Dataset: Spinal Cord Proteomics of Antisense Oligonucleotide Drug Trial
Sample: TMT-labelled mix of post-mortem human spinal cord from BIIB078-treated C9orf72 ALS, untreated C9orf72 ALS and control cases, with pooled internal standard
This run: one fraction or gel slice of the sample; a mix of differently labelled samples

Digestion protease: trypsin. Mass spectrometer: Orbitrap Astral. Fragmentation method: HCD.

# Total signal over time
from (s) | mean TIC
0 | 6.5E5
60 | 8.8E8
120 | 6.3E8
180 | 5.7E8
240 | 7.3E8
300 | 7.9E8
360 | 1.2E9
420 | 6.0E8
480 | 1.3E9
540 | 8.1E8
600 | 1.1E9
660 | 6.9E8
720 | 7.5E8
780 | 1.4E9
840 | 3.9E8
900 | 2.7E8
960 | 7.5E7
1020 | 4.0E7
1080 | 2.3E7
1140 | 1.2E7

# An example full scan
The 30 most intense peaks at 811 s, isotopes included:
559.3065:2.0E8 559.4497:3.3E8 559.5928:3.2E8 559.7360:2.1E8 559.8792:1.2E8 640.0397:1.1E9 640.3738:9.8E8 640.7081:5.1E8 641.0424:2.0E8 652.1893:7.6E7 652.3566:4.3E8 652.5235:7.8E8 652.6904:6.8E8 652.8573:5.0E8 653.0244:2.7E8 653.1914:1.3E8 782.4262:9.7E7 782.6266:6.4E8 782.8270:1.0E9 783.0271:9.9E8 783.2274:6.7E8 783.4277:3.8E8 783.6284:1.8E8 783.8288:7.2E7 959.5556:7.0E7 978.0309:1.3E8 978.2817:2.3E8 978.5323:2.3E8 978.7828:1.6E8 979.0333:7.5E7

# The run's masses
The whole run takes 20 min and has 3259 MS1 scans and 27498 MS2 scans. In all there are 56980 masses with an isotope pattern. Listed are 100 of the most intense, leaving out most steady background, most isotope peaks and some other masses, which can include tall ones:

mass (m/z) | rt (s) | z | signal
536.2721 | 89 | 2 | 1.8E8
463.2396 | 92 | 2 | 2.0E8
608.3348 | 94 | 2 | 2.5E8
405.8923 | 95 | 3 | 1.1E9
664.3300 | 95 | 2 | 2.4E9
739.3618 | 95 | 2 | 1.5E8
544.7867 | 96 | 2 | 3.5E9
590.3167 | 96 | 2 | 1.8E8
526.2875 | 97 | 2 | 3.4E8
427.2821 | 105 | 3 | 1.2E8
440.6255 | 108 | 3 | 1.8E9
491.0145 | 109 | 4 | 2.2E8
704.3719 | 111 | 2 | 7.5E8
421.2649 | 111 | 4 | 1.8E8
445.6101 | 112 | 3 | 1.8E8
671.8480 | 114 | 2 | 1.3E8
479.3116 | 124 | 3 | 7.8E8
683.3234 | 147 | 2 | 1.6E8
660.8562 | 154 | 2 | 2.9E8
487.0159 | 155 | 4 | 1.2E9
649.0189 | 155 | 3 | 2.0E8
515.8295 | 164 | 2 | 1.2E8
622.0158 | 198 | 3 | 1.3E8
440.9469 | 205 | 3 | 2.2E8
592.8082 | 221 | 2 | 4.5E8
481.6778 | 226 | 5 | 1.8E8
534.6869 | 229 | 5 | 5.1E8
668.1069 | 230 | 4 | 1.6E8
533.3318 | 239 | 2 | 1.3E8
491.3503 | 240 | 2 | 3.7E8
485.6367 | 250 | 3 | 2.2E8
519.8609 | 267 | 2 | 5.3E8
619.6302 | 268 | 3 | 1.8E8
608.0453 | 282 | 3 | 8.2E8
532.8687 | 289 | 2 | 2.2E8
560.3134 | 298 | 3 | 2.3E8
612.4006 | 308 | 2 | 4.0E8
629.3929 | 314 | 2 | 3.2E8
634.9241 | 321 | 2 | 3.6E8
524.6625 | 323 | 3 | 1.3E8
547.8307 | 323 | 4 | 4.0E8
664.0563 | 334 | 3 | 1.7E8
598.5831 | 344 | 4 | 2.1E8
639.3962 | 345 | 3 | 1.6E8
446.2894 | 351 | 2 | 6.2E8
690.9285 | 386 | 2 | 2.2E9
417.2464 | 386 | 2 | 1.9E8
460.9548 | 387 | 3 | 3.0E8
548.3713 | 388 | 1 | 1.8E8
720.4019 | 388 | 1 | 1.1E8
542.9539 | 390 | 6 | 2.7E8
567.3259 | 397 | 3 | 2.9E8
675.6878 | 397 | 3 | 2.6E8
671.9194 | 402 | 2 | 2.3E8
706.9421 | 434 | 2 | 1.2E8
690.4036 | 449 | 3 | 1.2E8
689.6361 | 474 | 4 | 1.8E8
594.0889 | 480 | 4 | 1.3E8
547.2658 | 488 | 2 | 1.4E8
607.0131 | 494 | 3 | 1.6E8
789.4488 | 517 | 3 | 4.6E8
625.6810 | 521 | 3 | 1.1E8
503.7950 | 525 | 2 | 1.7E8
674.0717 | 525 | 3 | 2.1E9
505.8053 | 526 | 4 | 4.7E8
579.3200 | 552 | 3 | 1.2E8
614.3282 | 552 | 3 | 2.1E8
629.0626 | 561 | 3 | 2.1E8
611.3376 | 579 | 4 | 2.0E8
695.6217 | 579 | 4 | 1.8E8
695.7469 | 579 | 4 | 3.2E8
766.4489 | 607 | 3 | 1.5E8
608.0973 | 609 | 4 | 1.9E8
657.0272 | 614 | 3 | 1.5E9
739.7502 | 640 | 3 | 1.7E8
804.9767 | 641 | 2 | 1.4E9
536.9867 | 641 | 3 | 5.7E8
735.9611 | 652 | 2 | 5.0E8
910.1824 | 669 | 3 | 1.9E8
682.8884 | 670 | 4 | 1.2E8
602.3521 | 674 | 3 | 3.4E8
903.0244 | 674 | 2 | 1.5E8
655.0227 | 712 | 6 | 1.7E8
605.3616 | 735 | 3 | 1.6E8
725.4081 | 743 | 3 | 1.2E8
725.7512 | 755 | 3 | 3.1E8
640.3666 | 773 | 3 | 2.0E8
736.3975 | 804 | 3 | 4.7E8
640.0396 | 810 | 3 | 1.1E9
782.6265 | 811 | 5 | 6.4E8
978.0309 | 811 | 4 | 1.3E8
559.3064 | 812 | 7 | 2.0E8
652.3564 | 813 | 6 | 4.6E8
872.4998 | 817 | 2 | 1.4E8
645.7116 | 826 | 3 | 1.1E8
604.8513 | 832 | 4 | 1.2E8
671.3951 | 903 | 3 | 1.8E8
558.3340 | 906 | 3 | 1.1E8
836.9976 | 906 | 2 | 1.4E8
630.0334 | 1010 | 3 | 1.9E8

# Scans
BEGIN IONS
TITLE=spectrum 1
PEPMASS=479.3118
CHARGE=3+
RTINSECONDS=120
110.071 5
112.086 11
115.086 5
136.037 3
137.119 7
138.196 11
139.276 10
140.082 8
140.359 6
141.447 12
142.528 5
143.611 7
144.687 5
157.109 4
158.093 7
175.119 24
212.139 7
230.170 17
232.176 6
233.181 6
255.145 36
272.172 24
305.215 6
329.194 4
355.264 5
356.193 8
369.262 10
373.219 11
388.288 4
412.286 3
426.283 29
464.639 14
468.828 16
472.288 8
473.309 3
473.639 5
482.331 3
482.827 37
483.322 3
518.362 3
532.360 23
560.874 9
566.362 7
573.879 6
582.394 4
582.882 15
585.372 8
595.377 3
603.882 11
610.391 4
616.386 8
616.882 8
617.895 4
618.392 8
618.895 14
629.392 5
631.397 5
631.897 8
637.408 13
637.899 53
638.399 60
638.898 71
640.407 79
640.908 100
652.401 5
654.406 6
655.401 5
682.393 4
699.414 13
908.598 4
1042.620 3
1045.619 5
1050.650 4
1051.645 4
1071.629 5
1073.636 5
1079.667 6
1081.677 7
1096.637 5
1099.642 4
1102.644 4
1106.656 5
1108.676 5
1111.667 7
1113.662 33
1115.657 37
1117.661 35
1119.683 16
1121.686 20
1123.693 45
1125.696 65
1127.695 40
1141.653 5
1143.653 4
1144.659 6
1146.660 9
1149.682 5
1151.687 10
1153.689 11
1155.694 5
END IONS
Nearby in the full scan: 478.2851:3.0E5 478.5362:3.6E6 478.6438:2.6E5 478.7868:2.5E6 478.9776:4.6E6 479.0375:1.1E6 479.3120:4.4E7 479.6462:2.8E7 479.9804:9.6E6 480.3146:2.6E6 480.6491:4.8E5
Explained peaks:
175.119,y1
272.172,y2
373.219,y3
472.288,y4
585.372,y5
699.414,y6
369.262,b1^2
426.283,b2^2
482.827,b3^2
532.360,b4^2
582.882,b5^2
157.109,y1-H2O
158.093,y1-NH3
255.145,y2-NH3
356.193,y3-NH3
682.393,y6-NH3
573.879,b5-H2O^2
473.309,prec-H2O^3
473.639,prec-NH3^3
112.086,Imm-R-NH3
305.215,whole tag
First choice: [TMTpro]-K[TMTpro]NIVTPR
Estimated confidence: 99%

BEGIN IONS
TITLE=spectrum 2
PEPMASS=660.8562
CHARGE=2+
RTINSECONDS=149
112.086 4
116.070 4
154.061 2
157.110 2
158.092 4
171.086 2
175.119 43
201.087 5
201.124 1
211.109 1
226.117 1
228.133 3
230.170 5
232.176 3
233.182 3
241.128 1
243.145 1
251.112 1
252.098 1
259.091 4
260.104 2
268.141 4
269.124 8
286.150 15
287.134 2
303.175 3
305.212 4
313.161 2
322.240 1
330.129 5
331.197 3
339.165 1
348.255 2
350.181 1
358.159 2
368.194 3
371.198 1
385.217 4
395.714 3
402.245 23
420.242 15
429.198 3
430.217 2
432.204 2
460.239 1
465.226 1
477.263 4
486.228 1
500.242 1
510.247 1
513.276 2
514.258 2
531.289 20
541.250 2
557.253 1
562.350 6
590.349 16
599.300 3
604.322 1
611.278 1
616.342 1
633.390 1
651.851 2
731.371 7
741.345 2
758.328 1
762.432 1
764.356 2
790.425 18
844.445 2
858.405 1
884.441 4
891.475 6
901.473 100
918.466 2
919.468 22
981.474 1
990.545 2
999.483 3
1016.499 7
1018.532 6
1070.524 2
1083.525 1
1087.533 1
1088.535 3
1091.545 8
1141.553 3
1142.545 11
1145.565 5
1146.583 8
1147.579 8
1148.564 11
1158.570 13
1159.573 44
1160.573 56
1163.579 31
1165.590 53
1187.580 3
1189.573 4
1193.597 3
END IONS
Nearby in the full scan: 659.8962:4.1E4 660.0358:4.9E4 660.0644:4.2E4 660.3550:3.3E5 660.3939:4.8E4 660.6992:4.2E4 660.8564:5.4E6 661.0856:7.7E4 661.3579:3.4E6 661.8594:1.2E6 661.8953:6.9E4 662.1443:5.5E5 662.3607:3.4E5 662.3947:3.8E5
Explained peaks:
175.119,y1
303.175,y2
402.245,y3
531.289,y4
731.371,y6
844.445,y7
901.473,y8
420.242,b1
477.263,b2
590.349,b3
790.425,b5
919.468,b6
1018.532,b7
1146.583,b8
157.110,y1-H2O
158.092,y1-NH3
286.150,y2-NH3
385.217,y3-NH3
513.276,y4-H2O
514.258,y4-NH3
884.441,y8-NH3
562.350,a3
762.432,a5
891.475,a6
990.545,a7
651.851,prec-H2O^2
201.087,int. AE
228.133,int. VQ
259.091,int. EE
330.129,int. AEE
358.159,int. EEV
429.198,int. AEEV
112.086,Imm-R-NH3
305.212,whole tag
1147.579,b8 isotope
First choice: [TMTpro]-DGLAEEVQR
Estimated confidence: 99%

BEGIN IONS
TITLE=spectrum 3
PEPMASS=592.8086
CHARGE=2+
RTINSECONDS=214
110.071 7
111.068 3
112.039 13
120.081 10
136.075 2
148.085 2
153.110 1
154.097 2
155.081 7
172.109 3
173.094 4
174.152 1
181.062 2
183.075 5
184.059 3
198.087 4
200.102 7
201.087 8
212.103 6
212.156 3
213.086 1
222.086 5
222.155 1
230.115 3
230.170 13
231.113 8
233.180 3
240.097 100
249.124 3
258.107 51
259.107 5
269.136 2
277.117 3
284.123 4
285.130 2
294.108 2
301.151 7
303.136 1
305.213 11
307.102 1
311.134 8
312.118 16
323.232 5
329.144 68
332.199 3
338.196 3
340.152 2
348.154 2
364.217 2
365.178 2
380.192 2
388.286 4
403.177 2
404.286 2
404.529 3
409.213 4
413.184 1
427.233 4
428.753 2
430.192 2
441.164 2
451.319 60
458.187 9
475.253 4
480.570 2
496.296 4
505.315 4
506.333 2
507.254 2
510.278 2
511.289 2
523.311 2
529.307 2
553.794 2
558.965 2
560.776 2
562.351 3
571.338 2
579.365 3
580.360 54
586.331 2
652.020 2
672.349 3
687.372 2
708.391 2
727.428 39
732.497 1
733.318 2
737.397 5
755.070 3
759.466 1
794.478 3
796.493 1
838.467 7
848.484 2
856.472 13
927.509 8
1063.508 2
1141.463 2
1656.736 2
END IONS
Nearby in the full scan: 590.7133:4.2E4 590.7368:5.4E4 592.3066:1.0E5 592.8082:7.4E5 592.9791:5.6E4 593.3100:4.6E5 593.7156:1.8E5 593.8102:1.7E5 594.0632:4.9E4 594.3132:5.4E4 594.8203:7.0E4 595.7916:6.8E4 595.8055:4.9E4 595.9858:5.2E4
Explained peaks:
451.319,y1
580.360,y2
727.428,y3
856.472,y4
927.509,y5
258.107,b2
329.144,b3
458.187,b4
562.351,y2-H2O
838.467,y4-H2O
240.097,b2-H2O
311.134,b3-H2O
312.118,b3-NH3
441.164,b4-NH3
230.115,a2
301.151,a3
430.192,a4
172.109,int. QA-CO
183.075,int. AE-H2O
200.102,int. QA
201.087,int. AE
249.124,int. EF-CO
259.107,int. EF-H2O
277.117,int. EF
348.154,int. AEF
120.081,Imm-F
305.213,whole tag
First choice: [Acetyl]-SQAEFEK[TMTpro]
Estimated confidence: 98%

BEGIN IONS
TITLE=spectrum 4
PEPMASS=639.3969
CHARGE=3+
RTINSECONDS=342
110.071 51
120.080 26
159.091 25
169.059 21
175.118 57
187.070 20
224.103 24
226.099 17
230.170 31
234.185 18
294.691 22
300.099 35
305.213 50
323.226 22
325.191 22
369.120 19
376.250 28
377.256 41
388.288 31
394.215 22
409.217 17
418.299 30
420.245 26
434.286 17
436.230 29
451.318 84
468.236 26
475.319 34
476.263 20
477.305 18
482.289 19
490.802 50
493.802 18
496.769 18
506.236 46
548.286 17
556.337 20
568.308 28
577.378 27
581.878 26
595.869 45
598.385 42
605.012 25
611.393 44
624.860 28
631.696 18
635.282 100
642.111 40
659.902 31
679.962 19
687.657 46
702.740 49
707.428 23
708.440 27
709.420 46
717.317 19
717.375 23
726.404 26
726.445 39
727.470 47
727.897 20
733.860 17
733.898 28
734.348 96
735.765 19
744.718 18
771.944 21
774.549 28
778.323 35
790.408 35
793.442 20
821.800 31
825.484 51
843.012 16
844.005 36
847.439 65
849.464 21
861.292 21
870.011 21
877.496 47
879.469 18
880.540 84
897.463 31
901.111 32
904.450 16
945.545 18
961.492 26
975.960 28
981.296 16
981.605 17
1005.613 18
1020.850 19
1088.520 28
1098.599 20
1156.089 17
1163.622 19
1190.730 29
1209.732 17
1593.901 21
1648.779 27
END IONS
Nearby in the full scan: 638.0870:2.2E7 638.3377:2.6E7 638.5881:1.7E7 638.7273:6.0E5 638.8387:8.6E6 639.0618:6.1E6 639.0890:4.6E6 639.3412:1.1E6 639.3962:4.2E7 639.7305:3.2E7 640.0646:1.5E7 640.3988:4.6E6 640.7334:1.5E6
Explained peaks:
451.318,y1
598.385,y2
726.445,y3
490.802,b3^2
1190.730,b5
595.869,b5^2
659.902,b6^2
434.286,y1-NH3
709.420,y3-NH3
482.289,b3-NH3^2
120.080,Imm-F
305.213,whole tag
First choice: [TMTpro]-K[TMTpro]ENPLQFK[TMTpro]
Estimated confidence: 90%

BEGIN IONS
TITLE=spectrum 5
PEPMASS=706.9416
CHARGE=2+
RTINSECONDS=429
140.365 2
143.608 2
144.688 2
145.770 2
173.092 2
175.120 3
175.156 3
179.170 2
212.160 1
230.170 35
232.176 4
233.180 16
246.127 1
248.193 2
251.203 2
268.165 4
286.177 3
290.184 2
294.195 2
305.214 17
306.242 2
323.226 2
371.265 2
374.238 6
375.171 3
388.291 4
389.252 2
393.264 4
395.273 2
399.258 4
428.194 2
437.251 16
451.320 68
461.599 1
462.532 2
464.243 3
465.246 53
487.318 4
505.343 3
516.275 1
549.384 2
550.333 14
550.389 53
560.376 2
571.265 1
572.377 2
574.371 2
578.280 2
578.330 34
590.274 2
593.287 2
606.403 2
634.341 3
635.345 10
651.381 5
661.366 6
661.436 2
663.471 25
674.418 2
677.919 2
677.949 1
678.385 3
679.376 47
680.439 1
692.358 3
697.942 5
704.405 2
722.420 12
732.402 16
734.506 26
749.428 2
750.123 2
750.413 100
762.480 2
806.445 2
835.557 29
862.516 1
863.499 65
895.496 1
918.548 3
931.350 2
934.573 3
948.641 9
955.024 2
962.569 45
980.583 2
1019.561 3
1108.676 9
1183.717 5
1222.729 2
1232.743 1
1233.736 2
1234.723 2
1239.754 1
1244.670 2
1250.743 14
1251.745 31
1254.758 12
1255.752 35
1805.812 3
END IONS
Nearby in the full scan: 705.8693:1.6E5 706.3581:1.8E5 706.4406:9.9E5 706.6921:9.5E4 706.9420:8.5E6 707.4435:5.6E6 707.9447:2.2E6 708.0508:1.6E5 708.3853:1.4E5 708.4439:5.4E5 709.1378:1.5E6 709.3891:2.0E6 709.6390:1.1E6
Explained peaks:
451.320,y1
550.389,y2
663.471,y3
734.506,y4
835.557,y5
948.641,y6
465.246,b1
578.330,b2
679.376,b3
750.413,b4
863.499,b5
962.569,b6
661.366,b3-H2O
732.402,b4-H2O
437.251,a1
550.333,a2
651.381,a3
722.420,a4
934.573,a6
697.942,prec-H2O^2
173.092,int. TA
268.165,int. LTA-H2O
286.177,int. LTA
399.258,int. LTAI
305.214,whole tag
First choice: [TMTpro]-C[Carbamidomethyl]LTAIVK[TMTpro]
Estimated confidence: 99%

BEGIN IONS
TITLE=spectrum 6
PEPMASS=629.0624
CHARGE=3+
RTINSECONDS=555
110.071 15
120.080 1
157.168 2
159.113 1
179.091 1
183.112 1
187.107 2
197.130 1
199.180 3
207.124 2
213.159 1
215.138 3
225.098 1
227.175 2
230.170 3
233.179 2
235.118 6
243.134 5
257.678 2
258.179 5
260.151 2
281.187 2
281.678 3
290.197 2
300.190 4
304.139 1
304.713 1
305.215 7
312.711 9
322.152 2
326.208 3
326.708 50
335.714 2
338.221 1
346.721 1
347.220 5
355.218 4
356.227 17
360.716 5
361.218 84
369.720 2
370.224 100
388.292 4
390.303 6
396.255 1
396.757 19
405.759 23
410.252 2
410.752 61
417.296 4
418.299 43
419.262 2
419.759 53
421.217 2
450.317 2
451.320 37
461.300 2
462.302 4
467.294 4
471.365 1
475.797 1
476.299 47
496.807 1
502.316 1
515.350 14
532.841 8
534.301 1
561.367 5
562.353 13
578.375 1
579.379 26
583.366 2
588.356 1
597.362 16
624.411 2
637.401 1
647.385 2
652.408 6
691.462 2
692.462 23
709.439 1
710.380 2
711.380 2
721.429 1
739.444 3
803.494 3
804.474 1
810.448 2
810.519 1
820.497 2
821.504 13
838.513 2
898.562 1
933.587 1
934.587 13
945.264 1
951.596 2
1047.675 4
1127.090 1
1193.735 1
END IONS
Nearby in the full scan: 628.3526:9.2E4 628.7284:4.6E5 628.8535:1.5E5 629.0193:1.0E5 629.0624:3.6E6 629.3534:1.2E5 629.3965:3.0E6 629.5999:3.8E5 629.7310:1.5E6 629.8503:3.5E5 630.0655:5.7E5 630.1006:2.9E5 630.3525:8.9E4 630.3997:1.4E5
Explained peaks:
451.320,y1
579.379,y2
290.197,y2^2
692.462,y3
821.504,y4
934.587,y5
1047.675,y6
418.299,b1
515.350,b2
652.408,b3
326.708,b3^2
739.444,b4
370.224,b4^2
838.513,b5
419.759,b5^2
951.596,b6
476.299,b6^2
532.841,b7^2
1193.735,b8
597.362,b8^2
561.367,y2-H2O
562.353,y2-NH3
281.678,y2-NH3^2
338.221,y3-NH3^2
803.494,y4-H2O
804.474,y4-NH3
721.429,b4-H2O
361.218,b4-H2O^2
820.497,b5-H2O
410.752,b5-H2O^2
933.587,b6-H2O
467.294,b6-H2O^2
588.356,b8-H2O^2
390.303,a1
624.411,a3
810.519,a5
159.113,int. SV-CO
187.107,int. SV
199.180,int. LL-CO
207.124,int. PH-CO
213.159,int. VL
215.138,int. LE-CO
225.098,int. HS
227.175,int. LL
235.118,int. PH
243.134,int. LE
300.190,int. SVL
304.139,int. PHS-H2O
322.152,int. PHS
421.217,int. PHSV
534.301,int. PHSVL
647.385,int. PHSVLL
110.071,Imm-H
305.215,whole tag
First choice: [TMTpro]-LPHSVLLEIQK[TMTpro]
Estimated confidence: 99%

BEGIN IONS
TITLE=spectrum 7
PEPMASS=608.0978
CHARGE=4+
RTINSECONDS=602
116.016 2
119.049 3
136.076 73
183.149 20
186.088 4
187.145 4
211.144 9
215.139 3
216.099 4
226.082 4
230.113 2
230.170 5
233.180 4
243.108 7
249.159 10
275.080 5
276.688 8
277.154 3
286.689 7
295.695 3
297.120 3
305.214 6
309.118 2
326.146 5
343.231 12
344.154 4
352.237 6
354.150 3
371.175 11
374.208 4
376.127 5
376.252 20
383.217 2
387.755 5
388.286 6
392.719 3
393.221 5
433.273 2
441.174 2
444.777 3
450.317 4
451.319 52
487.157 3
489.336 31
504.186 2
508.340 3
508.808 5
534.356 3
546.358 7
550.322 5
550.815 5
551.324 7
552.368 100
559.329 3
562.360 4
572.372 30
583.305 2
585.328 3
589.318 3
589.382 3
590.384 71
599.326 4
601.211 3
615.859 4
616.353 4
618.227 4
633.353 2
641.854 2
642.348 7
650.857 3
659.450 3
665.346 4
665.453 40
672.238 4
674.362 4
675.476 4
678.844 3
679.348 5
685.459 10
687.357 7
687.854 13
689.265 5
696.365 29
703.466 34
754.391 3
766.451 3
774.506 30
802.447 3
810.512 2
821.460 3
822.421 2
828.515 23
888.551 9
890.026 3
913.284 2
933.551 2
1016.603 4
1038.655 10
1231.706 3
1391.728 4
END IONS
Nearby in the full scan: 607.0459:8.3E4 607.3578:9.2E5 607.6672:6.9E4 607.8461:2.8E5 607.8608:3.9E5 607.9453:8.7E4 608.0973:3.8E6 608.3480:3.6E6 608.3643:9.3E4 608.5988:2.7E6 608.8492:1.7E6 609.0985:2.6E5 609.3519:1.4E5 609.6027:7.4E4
Explained peaks:
451.319,y1
552.368,y2
276.688,y2^2
665.453,y3
828.515,y4
1038.655,y6
376.252,b1
489.336,b2
590.384,b3
703.466,b4
774.506,b5
888.551,b6
1016.603,b7
1231.706,b9
1391.728,b10
534.356,y2-H2O
810.512,y4-H2O
572.372,b3-H2O
685.459,b4-H2O
675.476,a4
183.149,int. PL-CO
186.088,int. AN
187.145,int. IT-CO
211.144,int. PL
215.139,int. IT
216.099,int. TN
230.113,int. QT
243.108,int. NQ
249.159,int. LY-CO
275.080,int. NC[Carbamidomethyl]
277.154,int. LY
326.146,int. NQT-H2O
344.154,int. NQT
371.175,int. C[Carbamidomethyl]PL
374.208,int. PLY
376.127,int. TNC[Carbamidomethyl]
504.186,int. QTNC[Carbamidomethyl]
136.076,Imm-Y
305.214,whole tag
First choice: [TMTpro]-AITIANQTNC[Carbamidomethyl]PLYITK[TMTpro]
Estimated confidence: 99%

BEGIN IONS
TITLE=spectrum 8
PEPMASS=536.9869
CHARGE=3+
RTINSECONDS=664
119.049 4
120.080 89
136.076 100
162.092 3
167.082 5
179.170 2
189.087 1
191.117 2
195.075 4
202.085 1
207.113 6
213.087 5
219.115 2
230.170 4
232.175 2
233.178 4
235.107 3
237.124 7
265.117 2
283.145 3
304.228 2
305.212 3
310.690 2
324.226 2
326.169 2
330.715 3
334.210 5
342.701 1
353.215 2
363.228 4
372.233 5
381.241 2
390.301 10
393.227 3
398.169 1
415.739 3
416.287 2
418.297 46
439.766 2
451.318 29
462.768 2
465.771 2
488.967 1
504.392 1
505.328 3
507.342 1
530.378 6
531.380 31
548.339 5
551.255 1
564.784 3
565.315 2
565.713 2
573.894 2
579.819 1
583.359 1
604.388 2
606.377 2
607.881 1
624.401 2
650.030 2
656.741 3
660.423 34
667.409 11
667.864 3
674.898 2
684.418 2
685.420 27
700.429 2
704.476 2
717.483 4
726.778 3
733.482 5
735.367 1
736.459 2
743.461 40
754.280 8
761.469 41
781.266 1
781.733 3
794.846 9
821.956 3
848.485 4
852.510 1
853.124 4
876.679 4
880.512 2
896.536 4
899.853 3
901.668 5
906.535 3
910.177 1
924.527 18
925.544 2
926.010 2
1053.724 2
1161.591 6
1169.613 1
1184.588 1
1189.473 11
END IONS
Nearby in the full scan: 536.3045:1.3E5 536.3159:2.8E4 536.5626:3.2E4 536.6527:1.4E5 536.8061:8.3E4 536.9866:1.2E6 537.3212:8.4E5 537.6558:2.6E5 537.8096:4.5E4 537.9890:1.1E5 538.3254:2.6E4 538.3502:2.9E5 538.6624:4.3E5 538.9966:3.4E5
Explained peaks:
451.318,y1
685.420,y3
848.485,y4
418.297,b1
531.380,b2
660.423,b3
761.469,b4
924.527,b5
667.409,y3-H2O
334.210,y3-H2O^2
415.739,y4-H2O^2
743.461,b4-H2O
390.301,a1
896.536,a5
207.113,int. FS-CO
235.107,int. FS
237.124,int. TY-CO
265.117,int. TY
398.169,int. YFS
120.080,Imm-F
136.076,Imm-Y
305.212,whole tag
First choice: [TMTpro]-LIETYFSK[TMTpro]
Estimated confidence: 99%

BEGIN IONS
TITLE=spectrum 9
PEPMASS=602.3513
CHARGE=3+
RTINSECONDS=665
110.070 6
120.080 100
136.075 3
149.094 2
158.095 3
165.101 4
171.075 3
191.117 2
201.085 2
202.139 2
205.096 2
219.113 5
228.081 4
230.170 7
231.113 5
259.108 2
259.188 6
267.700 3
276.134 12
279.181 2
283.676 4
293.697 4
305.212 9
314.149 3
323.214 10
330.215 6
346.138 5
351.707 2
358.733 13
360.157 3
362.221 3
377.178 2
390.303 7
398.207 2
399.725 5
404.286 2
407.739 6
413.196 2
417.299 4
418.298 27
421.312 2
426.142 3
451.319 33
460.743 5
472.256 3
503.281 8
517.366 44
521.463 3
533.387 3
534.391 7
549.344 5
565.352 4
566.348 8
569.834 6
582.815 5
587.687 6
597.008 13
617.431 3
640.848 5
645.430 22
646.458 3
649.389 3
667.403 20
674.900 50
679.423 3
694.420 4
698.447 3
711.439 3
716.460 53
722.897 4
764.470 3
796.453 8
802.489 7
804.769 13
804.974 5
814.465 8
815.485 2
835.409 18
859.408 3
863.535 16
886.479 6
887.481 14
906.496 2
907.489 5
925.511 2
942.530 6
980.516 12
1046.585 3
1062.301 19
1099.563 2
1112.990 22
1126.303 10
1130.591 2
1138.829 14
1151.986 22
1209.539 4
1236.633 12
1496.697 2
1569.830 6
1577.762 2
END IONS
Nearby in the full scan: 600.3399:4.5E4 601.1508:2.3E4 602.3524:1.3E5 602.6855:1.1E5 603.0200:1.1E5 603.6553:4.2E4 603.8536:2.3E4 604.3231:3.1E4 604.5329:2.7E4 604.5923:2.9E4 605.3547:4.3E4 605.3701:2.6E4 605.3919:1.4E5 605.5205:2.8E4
Explained peaks:
451.319,y1
566.348,y2
283.676,y2^2
667.403,y3
814.465,y4
407.739,y4^2
942.530,y5
418.298,b1
517.366,b2
645.430,b3
716.460,b4
863.535,b5
649.389,y3-H2O
796.453,y4-H2O
925.511,y5-NH3
698.447,b4-H2O
390.303,a1
617.431,a3
191.117,int. AF-CO
219.113,int. AF
276.134,int. FQ
120.080,Imm-F
First choice: [TMTpro]-LVQAFQFTDK[TMTpro]
Estimated confidence: 99%

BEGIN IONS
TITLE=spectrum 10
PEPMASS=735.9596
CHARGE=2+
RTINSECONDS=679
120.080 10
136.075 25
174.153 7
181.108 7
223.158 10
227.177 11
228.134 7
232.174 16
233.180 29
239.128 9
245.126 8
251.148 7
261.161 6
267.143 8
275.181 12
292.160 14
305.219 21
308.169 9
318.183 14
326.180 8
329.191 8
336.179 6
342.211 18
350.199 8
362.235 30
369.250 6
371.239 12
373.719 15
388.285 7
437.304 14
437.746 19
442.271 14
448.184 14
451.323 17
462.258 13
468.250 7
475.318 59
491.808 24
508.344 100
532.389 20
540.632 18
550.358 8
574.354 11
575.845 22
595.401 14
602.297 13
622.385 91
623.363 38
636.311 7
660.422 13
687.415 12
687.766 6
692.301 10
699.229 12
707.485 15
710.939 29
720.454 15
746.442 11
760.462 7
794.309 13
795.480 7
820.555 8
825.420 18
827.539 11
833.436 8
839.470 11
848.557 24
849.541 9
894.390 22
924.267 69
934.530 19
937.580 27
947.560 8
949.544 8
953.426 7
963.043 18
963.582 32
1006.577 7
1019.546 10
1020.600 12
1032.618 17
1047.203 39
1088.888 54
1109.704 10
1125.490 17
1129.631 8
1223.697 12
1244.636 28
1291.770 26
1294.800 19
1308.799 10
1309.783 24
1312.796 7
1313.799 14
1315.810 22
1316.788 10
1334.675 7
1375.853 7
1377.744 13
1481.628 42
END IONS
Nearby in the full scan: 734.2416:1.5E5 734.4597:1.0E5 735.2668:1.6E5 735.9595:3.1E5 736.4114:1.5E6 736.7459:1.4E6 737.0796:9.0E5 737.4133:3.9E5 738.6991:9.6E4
Explained peaks:
451.323,y1
508.344,y2
623.363,y3
849.541,y5
1109.704,y7
362.235,b1
475.318,b2
622.385,b3
848.557,b5
963.582,b6
1020.600,b7
820.555,a5
120.080,Imm-F
First choice: [TMTpro]-GLFIIDGK[TMTpro]
Estimated confidence: 99%

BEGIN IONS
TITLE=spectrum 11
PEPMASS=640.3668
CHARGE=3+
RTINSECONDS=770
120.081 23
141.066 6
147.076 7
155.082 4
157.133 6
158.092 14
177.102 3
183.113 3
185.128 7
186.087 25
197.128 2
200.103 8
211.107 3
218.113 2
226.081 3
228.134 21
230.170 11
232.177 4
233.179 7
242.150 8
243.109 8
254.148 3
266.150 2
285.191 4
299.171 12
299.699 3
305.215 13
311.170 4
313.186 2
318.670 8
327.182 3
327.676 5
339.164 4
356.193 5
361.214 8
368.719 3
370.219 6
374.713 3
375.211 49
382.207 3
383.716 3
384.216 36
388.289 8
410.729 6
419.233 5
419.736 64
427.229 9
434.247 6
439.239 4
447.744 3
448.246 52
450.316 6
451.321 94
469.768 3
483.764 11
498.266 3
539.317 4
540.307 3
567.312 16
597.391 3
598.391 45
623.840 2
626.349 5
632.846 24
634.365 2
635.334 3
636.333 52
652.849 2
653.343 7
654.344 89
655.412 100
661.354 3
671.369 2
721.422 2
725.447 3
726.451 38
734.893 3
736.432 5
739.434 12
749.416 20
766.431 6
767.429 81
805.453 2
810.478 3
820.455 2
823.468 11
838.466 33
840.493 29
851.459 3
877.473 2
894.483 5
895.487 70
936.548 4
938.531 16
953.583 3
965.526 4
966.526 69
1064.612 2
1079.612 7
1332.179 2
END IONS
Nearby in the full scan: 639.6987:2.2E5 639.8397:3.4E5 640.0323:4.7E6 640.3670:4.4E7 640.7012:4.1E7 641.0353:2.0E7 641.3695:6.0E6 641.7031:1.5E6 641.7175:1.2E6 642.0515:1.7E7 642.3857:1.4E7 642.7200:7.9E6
Explained peaks:
451.321,y1
598.391,y2
299.699,y2^2
655.412,y3
726.451,y4
840.493,y5
953.583,y6
567.312,b2
654.344,b3
767.429,b4
838.466,b5
895.487,b6
966.526,b7
1079.612,b8
823.468,y5-NH3
936.548,y6-NH3
1064.612,y8-NH3
636.333,b3-H2O
749.416,b4-H2O
820.455,b5-H2O
877.473,b6-H2O
539.317,a2
626.349,a3
739.434,a4
938.531,a7
634.365,prec-H2O^3
157.133,int. LA-CO
158.092,int. NA-CO
185.128,int. LA
186.087,int. NA
200.103,int. AGA
228.134,int. LN
242.150,int. LAG
243.109,int. NAG
299.171,int. ALN
313.186,int. LAGA
356.193,int. GALN
419.233,int. FSLA
120.081,Imm-F
305.215,whole tag
First choice: [TMTpro]-DFSLAGALNAGFK[TMTpro]
Estimated confidence: 99%

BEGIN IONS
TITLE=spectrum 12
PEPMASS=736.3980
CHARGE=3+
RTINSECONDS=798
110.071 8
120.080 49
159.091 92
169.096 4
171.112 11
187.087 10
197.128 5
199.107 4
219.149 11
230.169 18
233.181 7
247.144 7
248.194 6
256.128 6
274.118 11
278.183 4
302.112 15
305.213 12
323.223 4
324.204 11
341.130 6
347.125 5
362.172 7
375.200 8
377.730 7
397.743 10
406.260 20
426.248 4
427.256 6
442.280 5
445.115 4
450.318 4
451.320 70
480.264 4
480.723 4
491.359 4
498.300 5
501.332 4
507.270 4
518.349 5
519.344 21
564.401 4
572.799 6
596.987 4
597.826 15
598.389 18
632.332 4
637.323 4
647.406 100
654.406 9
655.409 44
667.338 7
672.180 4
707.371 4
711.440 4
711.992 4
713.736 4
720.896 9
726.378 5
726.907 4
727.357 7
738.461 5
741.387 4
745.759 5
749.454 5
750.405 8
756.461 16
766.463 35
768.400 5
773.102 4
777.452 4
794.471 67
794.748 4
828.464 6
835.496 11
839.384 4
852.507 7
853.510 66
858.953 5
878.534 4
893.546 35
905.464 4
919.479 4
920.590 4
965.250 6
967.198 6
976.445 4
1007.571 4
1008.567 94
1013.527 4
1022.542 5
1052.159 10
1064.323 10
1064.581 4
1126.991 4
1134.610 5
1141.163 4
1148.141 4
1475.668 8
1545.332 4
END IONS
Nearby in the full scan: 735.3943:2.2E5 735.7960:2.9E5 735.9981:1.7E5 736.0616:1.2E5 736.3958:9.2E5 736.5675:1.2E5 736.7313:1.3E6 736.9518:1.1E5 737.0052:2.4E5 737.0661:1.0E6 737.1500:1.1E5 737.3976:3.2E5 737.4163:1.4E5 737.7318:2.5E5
Explained peaks:
451.320,y1
598.389,y2
655.409,y3
756.461,y4
853.510,y5
427.256,y5^2
1013.527,y6
507.270,y6^2
707.371,y9^2
406.260,b1
519.344,b2
647.406,b3
794.471,b4
893.546,b5
1008.567,b6
738.461,y4-H2O
835.496,y5-H2O
501.332,b2-H2O
777.452,b4-NH3
491.359,a2
171.112,int. PT-CO
199.107,int. PT
219.149,int. FV-CO
247.144,int. FV
256.128,int. PTG
274.118,int. DW-CO
302.112,int. DW
362.172,int. FVD
375.200,int. QFV
120.080,Imm-F
159.091,Imm-W
305.213,whole tag
First choice: [TMTpro]-TIQFVDWC[Carbamidomethyl]PTGFK[TMTpro]
Estimated confidence: 99%

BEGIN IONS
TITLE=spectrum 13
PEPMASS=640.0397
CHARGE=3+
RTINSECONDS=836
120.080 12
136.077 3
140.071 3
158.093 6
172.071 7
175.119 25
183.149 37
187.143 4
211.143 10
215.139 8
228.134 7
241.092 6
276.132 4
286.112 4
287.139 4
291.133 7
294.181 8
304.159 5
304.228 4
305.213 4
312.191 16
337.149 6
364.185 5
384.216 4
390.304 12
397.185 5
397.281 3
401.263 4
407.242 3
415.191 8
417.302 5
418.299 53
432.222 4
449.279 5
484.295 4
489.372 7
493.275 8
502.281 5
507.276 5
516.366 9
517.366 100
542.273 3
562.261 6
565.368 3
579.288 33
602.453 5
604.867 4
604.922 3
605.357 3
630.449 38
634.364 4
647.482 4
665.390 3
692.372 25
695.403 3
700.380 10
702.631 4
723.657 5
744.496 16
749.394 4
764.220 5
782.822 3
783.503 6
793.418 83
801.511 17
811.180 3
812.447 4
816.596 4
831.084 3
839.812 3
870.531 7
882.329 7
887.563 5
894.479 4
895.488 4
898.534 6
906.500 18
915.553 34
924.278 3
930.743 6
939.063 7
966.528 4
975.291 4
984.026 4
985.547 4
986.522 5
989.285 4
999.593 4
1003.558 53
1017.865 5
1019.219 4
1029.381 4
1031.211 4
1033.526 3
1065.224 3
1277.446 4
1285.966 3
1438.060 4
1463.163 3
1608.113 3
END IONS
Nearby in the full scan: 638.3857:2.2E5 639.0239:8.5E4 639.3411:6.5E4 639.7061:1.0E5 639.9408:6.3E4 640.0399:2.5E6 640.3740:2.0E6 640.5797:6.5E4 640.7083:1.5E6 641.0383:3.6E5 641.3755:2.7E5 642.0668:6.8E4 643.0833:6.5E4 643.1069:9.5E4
Explained peaks:
175.119,y1
304.159,y2
432.222,y3
579.288,y4
692.372,y5
793.418,y6
906.500,y7
1003.558,y8
502.281,y8^2
418.299,b1
517.366,b2
630.449,b3
744.496,b4
801.511,b5
915.553,b6
158.093,y1-NH3
287.139,y2-NH3
415.191,y3-NH3
562.261,y4-NH3
985.547,y8-H2O
986.522,y8-NH3
493.275,y8-H2O^2
783.503,b5-H2O
898.534,b6-NH3
390.304,a1
489.372,a2
602.453,a3
887.563,a6
634.364,prec-NH3^3
172.071,int. NG
183.149,int. PI-CO
187.143,int. IT-CO
211.143,int. PI
215.139,int. IT
228.134,int. IN
276.132,int. FQ
286.112,int. NGN
294.181,int. PIT-H2O
312.191,int. PIT
120.080,Imm-F
305.213,whole tag
First choice: [TMTpro]-LVINGNPITIFQER
Estimated confidence: 99%

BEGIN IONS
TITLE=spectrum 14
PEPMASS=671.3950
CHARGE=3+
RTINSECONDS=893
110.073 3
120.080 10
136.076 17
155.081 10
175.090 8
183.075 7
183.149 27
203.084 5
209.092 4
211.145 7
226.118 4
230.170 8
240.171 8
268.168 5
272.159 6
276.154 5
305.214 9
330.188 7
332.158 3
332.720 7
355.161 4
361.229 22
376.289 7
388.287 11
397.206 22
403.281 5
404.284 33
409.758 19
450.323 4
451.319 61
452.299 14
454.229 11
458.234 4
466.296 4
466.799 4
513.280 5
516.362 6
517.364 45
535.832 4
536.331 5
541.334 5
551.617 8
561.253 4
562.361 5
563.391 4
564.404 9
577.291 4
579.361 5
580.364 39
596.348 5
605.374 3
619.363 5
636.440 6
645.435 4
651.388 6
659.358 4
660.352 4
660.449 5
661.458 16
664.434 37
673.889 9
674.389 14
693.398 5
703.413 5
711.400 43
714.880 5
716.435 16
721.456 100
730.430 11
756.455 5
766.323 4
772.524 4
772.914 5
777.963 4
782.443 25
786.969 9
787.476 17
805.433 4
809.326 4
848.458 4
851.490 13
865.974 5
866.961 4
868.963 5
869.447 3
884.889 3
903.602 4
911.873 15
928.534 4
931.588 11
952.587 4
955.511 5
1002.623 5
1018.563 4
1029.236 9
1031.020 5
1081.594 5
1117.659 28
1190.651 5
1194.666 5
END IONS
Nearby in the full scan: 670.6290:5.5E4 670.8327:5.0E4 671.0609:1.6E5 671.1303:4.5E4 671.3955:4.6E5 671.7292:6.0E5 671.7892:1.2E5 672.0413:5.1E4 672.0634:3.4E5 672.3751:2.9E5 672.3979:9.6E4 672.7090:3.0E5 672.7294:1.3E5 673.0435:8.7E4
Explained peaks:
451.319,y1
580.364,y2
711.400,y3
782.443,y4
1081.594,y7
1194.666,y8
404.284,b1
517.364,b2
664.434,b3
721.456,b4
931.588,b6
1002.623,b7
1117.659,b8
562.361,y2-H2O
693.398,y3-H2O
376.289,a1
636.440,a3
903.602,a6
155.081,int. GP
175.090,int. AM-CO
183.149,int. PI-CO
203.084,int. AM
211.145,int. PI
268.168,int. GPI
397.206,int. PIAD
120.080,Imm-F
305.214,whole tag
First choice: [TMTpro]-VLFGPIADIAMEK[TMTpro]
Estimated confidence: 99%

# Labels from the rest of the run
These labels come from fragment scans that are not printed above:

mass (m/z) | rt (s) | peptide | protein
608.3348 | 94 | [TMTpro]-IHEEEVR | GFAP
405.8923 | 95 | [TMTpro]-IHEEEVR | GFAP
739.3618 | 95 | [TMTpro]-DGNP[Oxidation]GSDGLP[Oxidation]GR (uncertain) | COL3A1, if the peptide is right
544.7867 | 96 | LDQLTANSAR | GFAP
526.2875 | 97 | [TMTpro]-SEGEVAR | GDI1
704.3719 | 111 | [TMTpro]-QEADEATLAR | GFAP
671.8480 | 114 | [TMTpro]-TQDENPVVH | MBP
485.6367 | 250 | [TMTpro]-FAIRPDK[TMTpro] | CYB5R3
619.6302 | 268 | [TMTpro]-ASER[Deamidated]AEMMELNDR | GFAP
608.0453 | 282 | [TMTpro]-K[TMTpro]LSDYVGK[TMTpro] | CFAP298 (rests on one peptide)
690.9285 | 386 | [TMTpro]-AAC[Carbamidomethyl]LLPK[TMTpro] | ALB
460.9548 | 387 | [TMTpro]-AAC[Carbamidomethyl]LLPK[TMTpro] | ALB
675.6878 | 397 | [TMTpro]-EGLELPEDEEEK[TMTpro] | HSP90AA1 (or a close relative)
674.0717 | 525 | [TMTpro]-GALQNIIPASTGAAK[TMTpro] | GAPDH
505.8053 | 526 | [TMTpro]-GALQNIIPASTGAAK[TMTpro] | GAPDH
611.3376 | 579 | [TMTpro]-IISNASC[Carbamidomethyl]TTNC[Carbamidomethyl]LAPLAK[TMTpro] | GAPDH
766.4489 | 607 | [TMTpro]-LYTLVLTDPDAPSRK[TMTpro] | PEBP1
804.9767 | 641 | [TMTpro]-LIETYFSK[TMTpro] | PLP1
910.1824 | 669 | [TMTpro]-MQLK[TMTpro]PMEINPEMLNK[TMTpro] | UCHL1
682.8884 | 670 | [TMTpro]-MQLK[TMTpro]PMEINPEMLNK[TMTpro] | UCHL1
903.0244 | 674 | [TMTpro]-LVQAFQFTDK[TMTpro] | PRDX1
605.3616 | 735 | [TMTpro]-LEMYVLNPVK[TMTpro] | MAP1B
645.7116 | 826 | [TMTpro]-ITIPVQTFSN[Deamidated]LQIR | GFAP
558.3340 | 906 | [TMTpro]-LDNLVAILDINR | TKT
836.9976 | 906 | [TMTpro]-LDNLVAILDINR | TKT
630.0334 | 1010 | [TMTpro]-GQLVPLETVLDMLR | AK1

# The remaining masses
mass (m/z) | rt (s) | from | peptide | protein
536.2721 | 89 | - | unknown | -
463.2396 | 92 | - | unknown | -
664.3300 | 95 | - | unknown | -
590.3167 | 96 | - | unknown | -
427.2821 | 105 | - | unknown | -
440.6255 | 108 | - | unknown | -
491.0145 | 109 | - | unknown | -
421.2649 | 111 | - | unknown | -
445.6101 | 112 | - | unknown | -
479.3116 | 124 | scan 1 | [TMTpro]-K[TMTpro]NIVTPR | MBP
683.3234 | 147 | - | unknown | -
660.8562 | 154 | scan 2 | [TMTpro]-DGLAEEVQR | INA
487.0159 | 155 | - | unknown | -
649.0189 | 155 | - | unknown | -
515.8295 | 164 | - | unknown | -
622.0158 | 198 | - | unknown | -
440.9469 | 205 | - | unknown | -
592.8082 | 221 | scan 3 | [Acetyl]-SQAEFEK[TMTpro] | DBI
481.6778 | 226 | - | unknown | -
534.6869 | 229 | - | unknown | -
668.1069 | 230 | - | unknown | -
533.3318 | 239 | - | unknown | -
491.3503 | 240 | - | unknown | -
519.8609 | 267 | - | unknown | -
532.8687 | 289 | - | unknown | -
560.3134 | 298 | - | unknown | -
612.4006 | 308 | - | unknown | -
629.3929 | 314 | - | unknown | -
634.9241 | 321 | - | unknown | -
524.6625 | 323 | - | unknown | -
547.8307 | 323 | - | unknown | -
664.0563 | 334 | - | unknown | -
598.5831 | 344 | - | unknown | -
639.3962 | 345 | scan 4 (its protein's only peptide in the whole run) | [TMTpro]-K[TMTpro]ENPLQFK[TMTpro] | RDX (or a close relative) (rests on one peptide)
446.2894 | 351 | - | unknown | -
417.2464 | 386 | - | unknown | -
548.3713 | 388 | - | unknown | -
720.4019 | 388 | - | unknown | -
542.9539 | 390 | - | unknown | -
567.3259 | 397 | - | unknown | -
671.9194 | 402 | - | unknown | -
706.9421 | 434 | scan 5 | [TMTpro]-C[Carbamidomethyl]LTAIVK[TMTpro] | ANXA1
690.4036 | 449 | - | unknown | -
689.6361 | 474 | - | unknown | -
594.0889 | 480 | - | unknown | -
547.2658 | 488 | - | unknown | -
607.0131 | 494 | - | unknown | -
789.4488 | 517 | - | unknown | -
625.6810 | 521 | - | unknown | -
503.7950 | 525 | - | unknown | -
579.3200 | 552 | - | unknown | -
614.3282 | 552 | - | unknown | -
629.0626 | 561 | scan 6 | [TMTpro]-LPHSVLLEIQK[TMTpro] | PSAT1
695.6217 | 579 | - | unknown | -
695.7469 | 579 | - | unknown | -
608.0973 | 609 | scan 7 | [TMTpro]-AITIANQTNC[Carbamidomethyl]PLYITK[TMTpro] | DPYSL2
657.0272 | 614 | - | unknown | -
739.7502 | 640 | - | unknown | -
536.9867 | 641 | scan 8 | [TMTpro]-LIETYFSK[TMTpro] | PLP1
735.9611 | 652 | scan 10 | [TMTpro]-GLFIIDGK[TMTpro] | PRDX2
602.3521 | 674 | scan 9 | [TMTpro]-LVQAFQFTDK[TMTpro] | PRDX1
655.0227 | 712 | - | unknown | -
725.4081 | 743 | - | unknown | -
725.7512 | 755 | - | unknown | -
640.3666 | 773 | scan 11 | [TMTpro]-DFSLAGALNAGFK[TMTpro] | GFAP
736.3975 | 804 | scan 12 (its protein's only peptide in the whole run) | [TMTpro]-TIQFVDWC[Carbamidomethyl]PTGFK[TMTpro] | TUBA1A (or a close relative) (rests on one peptide)
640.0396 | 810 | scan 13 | [TMTpro]-LVINGNPITIFQER | GAPDH
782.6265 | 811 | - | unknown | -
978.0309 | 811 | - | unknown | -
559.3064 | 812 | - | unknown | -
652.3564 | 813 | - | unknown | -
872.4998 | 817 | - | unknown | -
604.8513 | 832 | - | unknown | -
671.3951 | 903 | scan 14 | [TMTpro]-VLFGPIADIAMEK[TMTpro] | TJP2

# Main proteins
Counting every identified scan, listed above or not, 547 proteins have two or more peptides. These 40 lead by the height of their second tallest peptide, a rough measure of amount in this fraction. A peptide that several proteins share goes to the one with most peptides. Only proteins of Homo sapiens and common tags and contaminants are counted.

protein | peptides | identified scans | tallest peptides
Glyceraldehyde-3-phosphate dehydrogenase (GAPDH, P04406) | 17 | 60 | 2.1E9 1.5E9 1.1E9
Glial fibrillary acidic protein (GFAP, P14136) | 35 | 65 | 3.5E9 1.1E9 7.5E8
Phosphatidylethanolamine-binding protein 1 (PEBP1, P30086) | 5 | 10 | 2.1E8 1.5E8 3.0E7
Myelin basic protein (MBP, P02686) | 21 | 30 | 7.8E8 1.3E8 1.9E7
Annexin A1 (ANXA1, P04083) | 4 | 6 | 1.2E8 7.3E7 1.9E6
Transketolase (TKT, P29401) | 5 | 12 | 1.4E8 6.6E7 1.1E7
Myelin proteolipid protein (PLP1, P60201) | 13 | 33 | 1.4E9 6.0E7 2.3E7
Glucose-6-phosphate isomerase (GPI, P06744) | 5 | 10 | 9.6E7 5.8E7 7.4E6
Aldehyde dehydrogenase, mitochondrial (ALDH2, P05091) | 3 | 7 | 8.2E7 5.8E7 2.4E7
Hemoglobin subunit alpha (HBA1, P69905) | 18 | 25 | 6.6E7 4.6E7 4.1E7
Rab GDP dissociation inhibitor alpha (GDI1, P31150) | 12 | 15 | 3.4E8 4.4E7 1.6E7
Plectin (PLEC, Q15149) | 27 | 33 | 4.9E7 4.1E7 2.2E7
Spectrin alpha chain, non-erythrocytic 1 (SPTAN1, Q13813) | 19 | 25 | 9.5E7 4.1E7 2.2E7
Non-selective voltage-gated ion channel VDAC3 (VDAC3, Q9Y277) | 3 | 9 | 3.8E7 3.8E7 1.7E6
Argininosuccinate synthase (ASS1, P00966) | 5 | 7 | 4.2E7 3.8E7 8.4E5
Cytoplasmic dynein 1 heavy chain 1 (DYNC1H1, Q14204) | 11 | 17 | 5.3E7 3.7E7 8.4E6
ATP-dependent 6-phosphofructokinase, muscle type (PFKM, P08237) | 3 | 7 | 5.9E7 3.6E7 1.3E5
2',3'-cyclic-nucleotide 3'-phosphodiesterase (CNP, P09543) | 15 | 17 | 5.4E7 3.3E7 1.8E7
Alpha-aminoadipic semialdehyde dehydrogenase (ALDH7A1, P49419) | 8 | 14 | 3.7E7 3.3E7 4.9E6
Tenascin-R (TNR, Q92752) | 4 | 6 | 8.3E7 3.2E7 2.3E6
Hemoglobin subunit beta (HBB, P68871) | 19 | 29 | 1.0E8 3.0E7 2.5E7
Sodium/potassium-transporting ATPase subunit beta-1 (ATP1B1, P05026) | 5 | 7 | 9.3E7 3.0E7 1.4E6
Peroxiredoxin-2 (PRDX2, P32119) | 4 | 10 | 5.0E8 2.9E7 3.4E6
Trifunctional enzyme subunit alpha, mitochondrial (HADHA, P40939) | 7 | 9 | 3.2E7 2.9E7 1.7E6
Microtubule-associated protein 1B (MAP1B, P46821) | 12 | 19 | 1.6E8 2.6E7 2.7E6
Alpha-2-macroglobulin (A2M, P01023) | 6 | 10 | 3.2E7 2.3E7 5.4E6
Heat shock protein HSP 90-alpha (HSP90AA1, P07900) | 8 | 12 | 2.6E8 2.2E7 1.9E7
Albumin (ALB, P02768) | 21 | 30 | 2.2E9 2.1E7 8.1E6
Synaptic vesicle membrane protein VAT-1 homolog (VAT1, Q99536) | 3 | 6 | 2.5E7 2.1E7 2.7E5
Tubulin alpha-1B chain (TUBA1B, P68363) (or a close relative) | 19 | 27 | 1.0E8 2.0E7 1.7E7
Neuroblast differentiation-associated protein AHNAK (AHNAK, Q09666) | 10 | 15 | 2.0E7 2.0E7 8.6E6
Protein-arginine deiminase type-2 (PADI2, Q9Y2J8) | 5 | 8 | 7.2E7 2.0E7 1.4E6
Calcium-binding protein 39-like (CAB39L, Q9H9S4) | 5 | 7 | 3.9E7 2.0E7 1.2E6
Annexin A6 (ANXA6, P08133) | 8 | 14 | 8.8E7 1.8E7 9.7E6
Filamin-C (FLNC, Q14315) | 9 | 12 | 4.1E7 1.8E7 3.6E6
Neurofilament medium polypeptide (NEFM, P07197) | 15 | 16 | 5.5E7 1.7E7 1.0E7
Citrate synthase, mitochondrial (CS, O75390) | 3 | 4 | 1.9E7 1.7E7 3.7E5
Protein S100-B (S100B, P04271) | 4 | 10 | 5.9E7 1.5E7 6.2E5
Aspartate aminotransferase, cytoplasmic (GOT1, P17174) | 3 | 7 | 8.6E7 1.5E7 1.4E7
Lethal(2) giant larvae protein homolog 1 (LLGL1, Q15334) | 3 | 4 | 1.7E7 1.5E7 3.3E5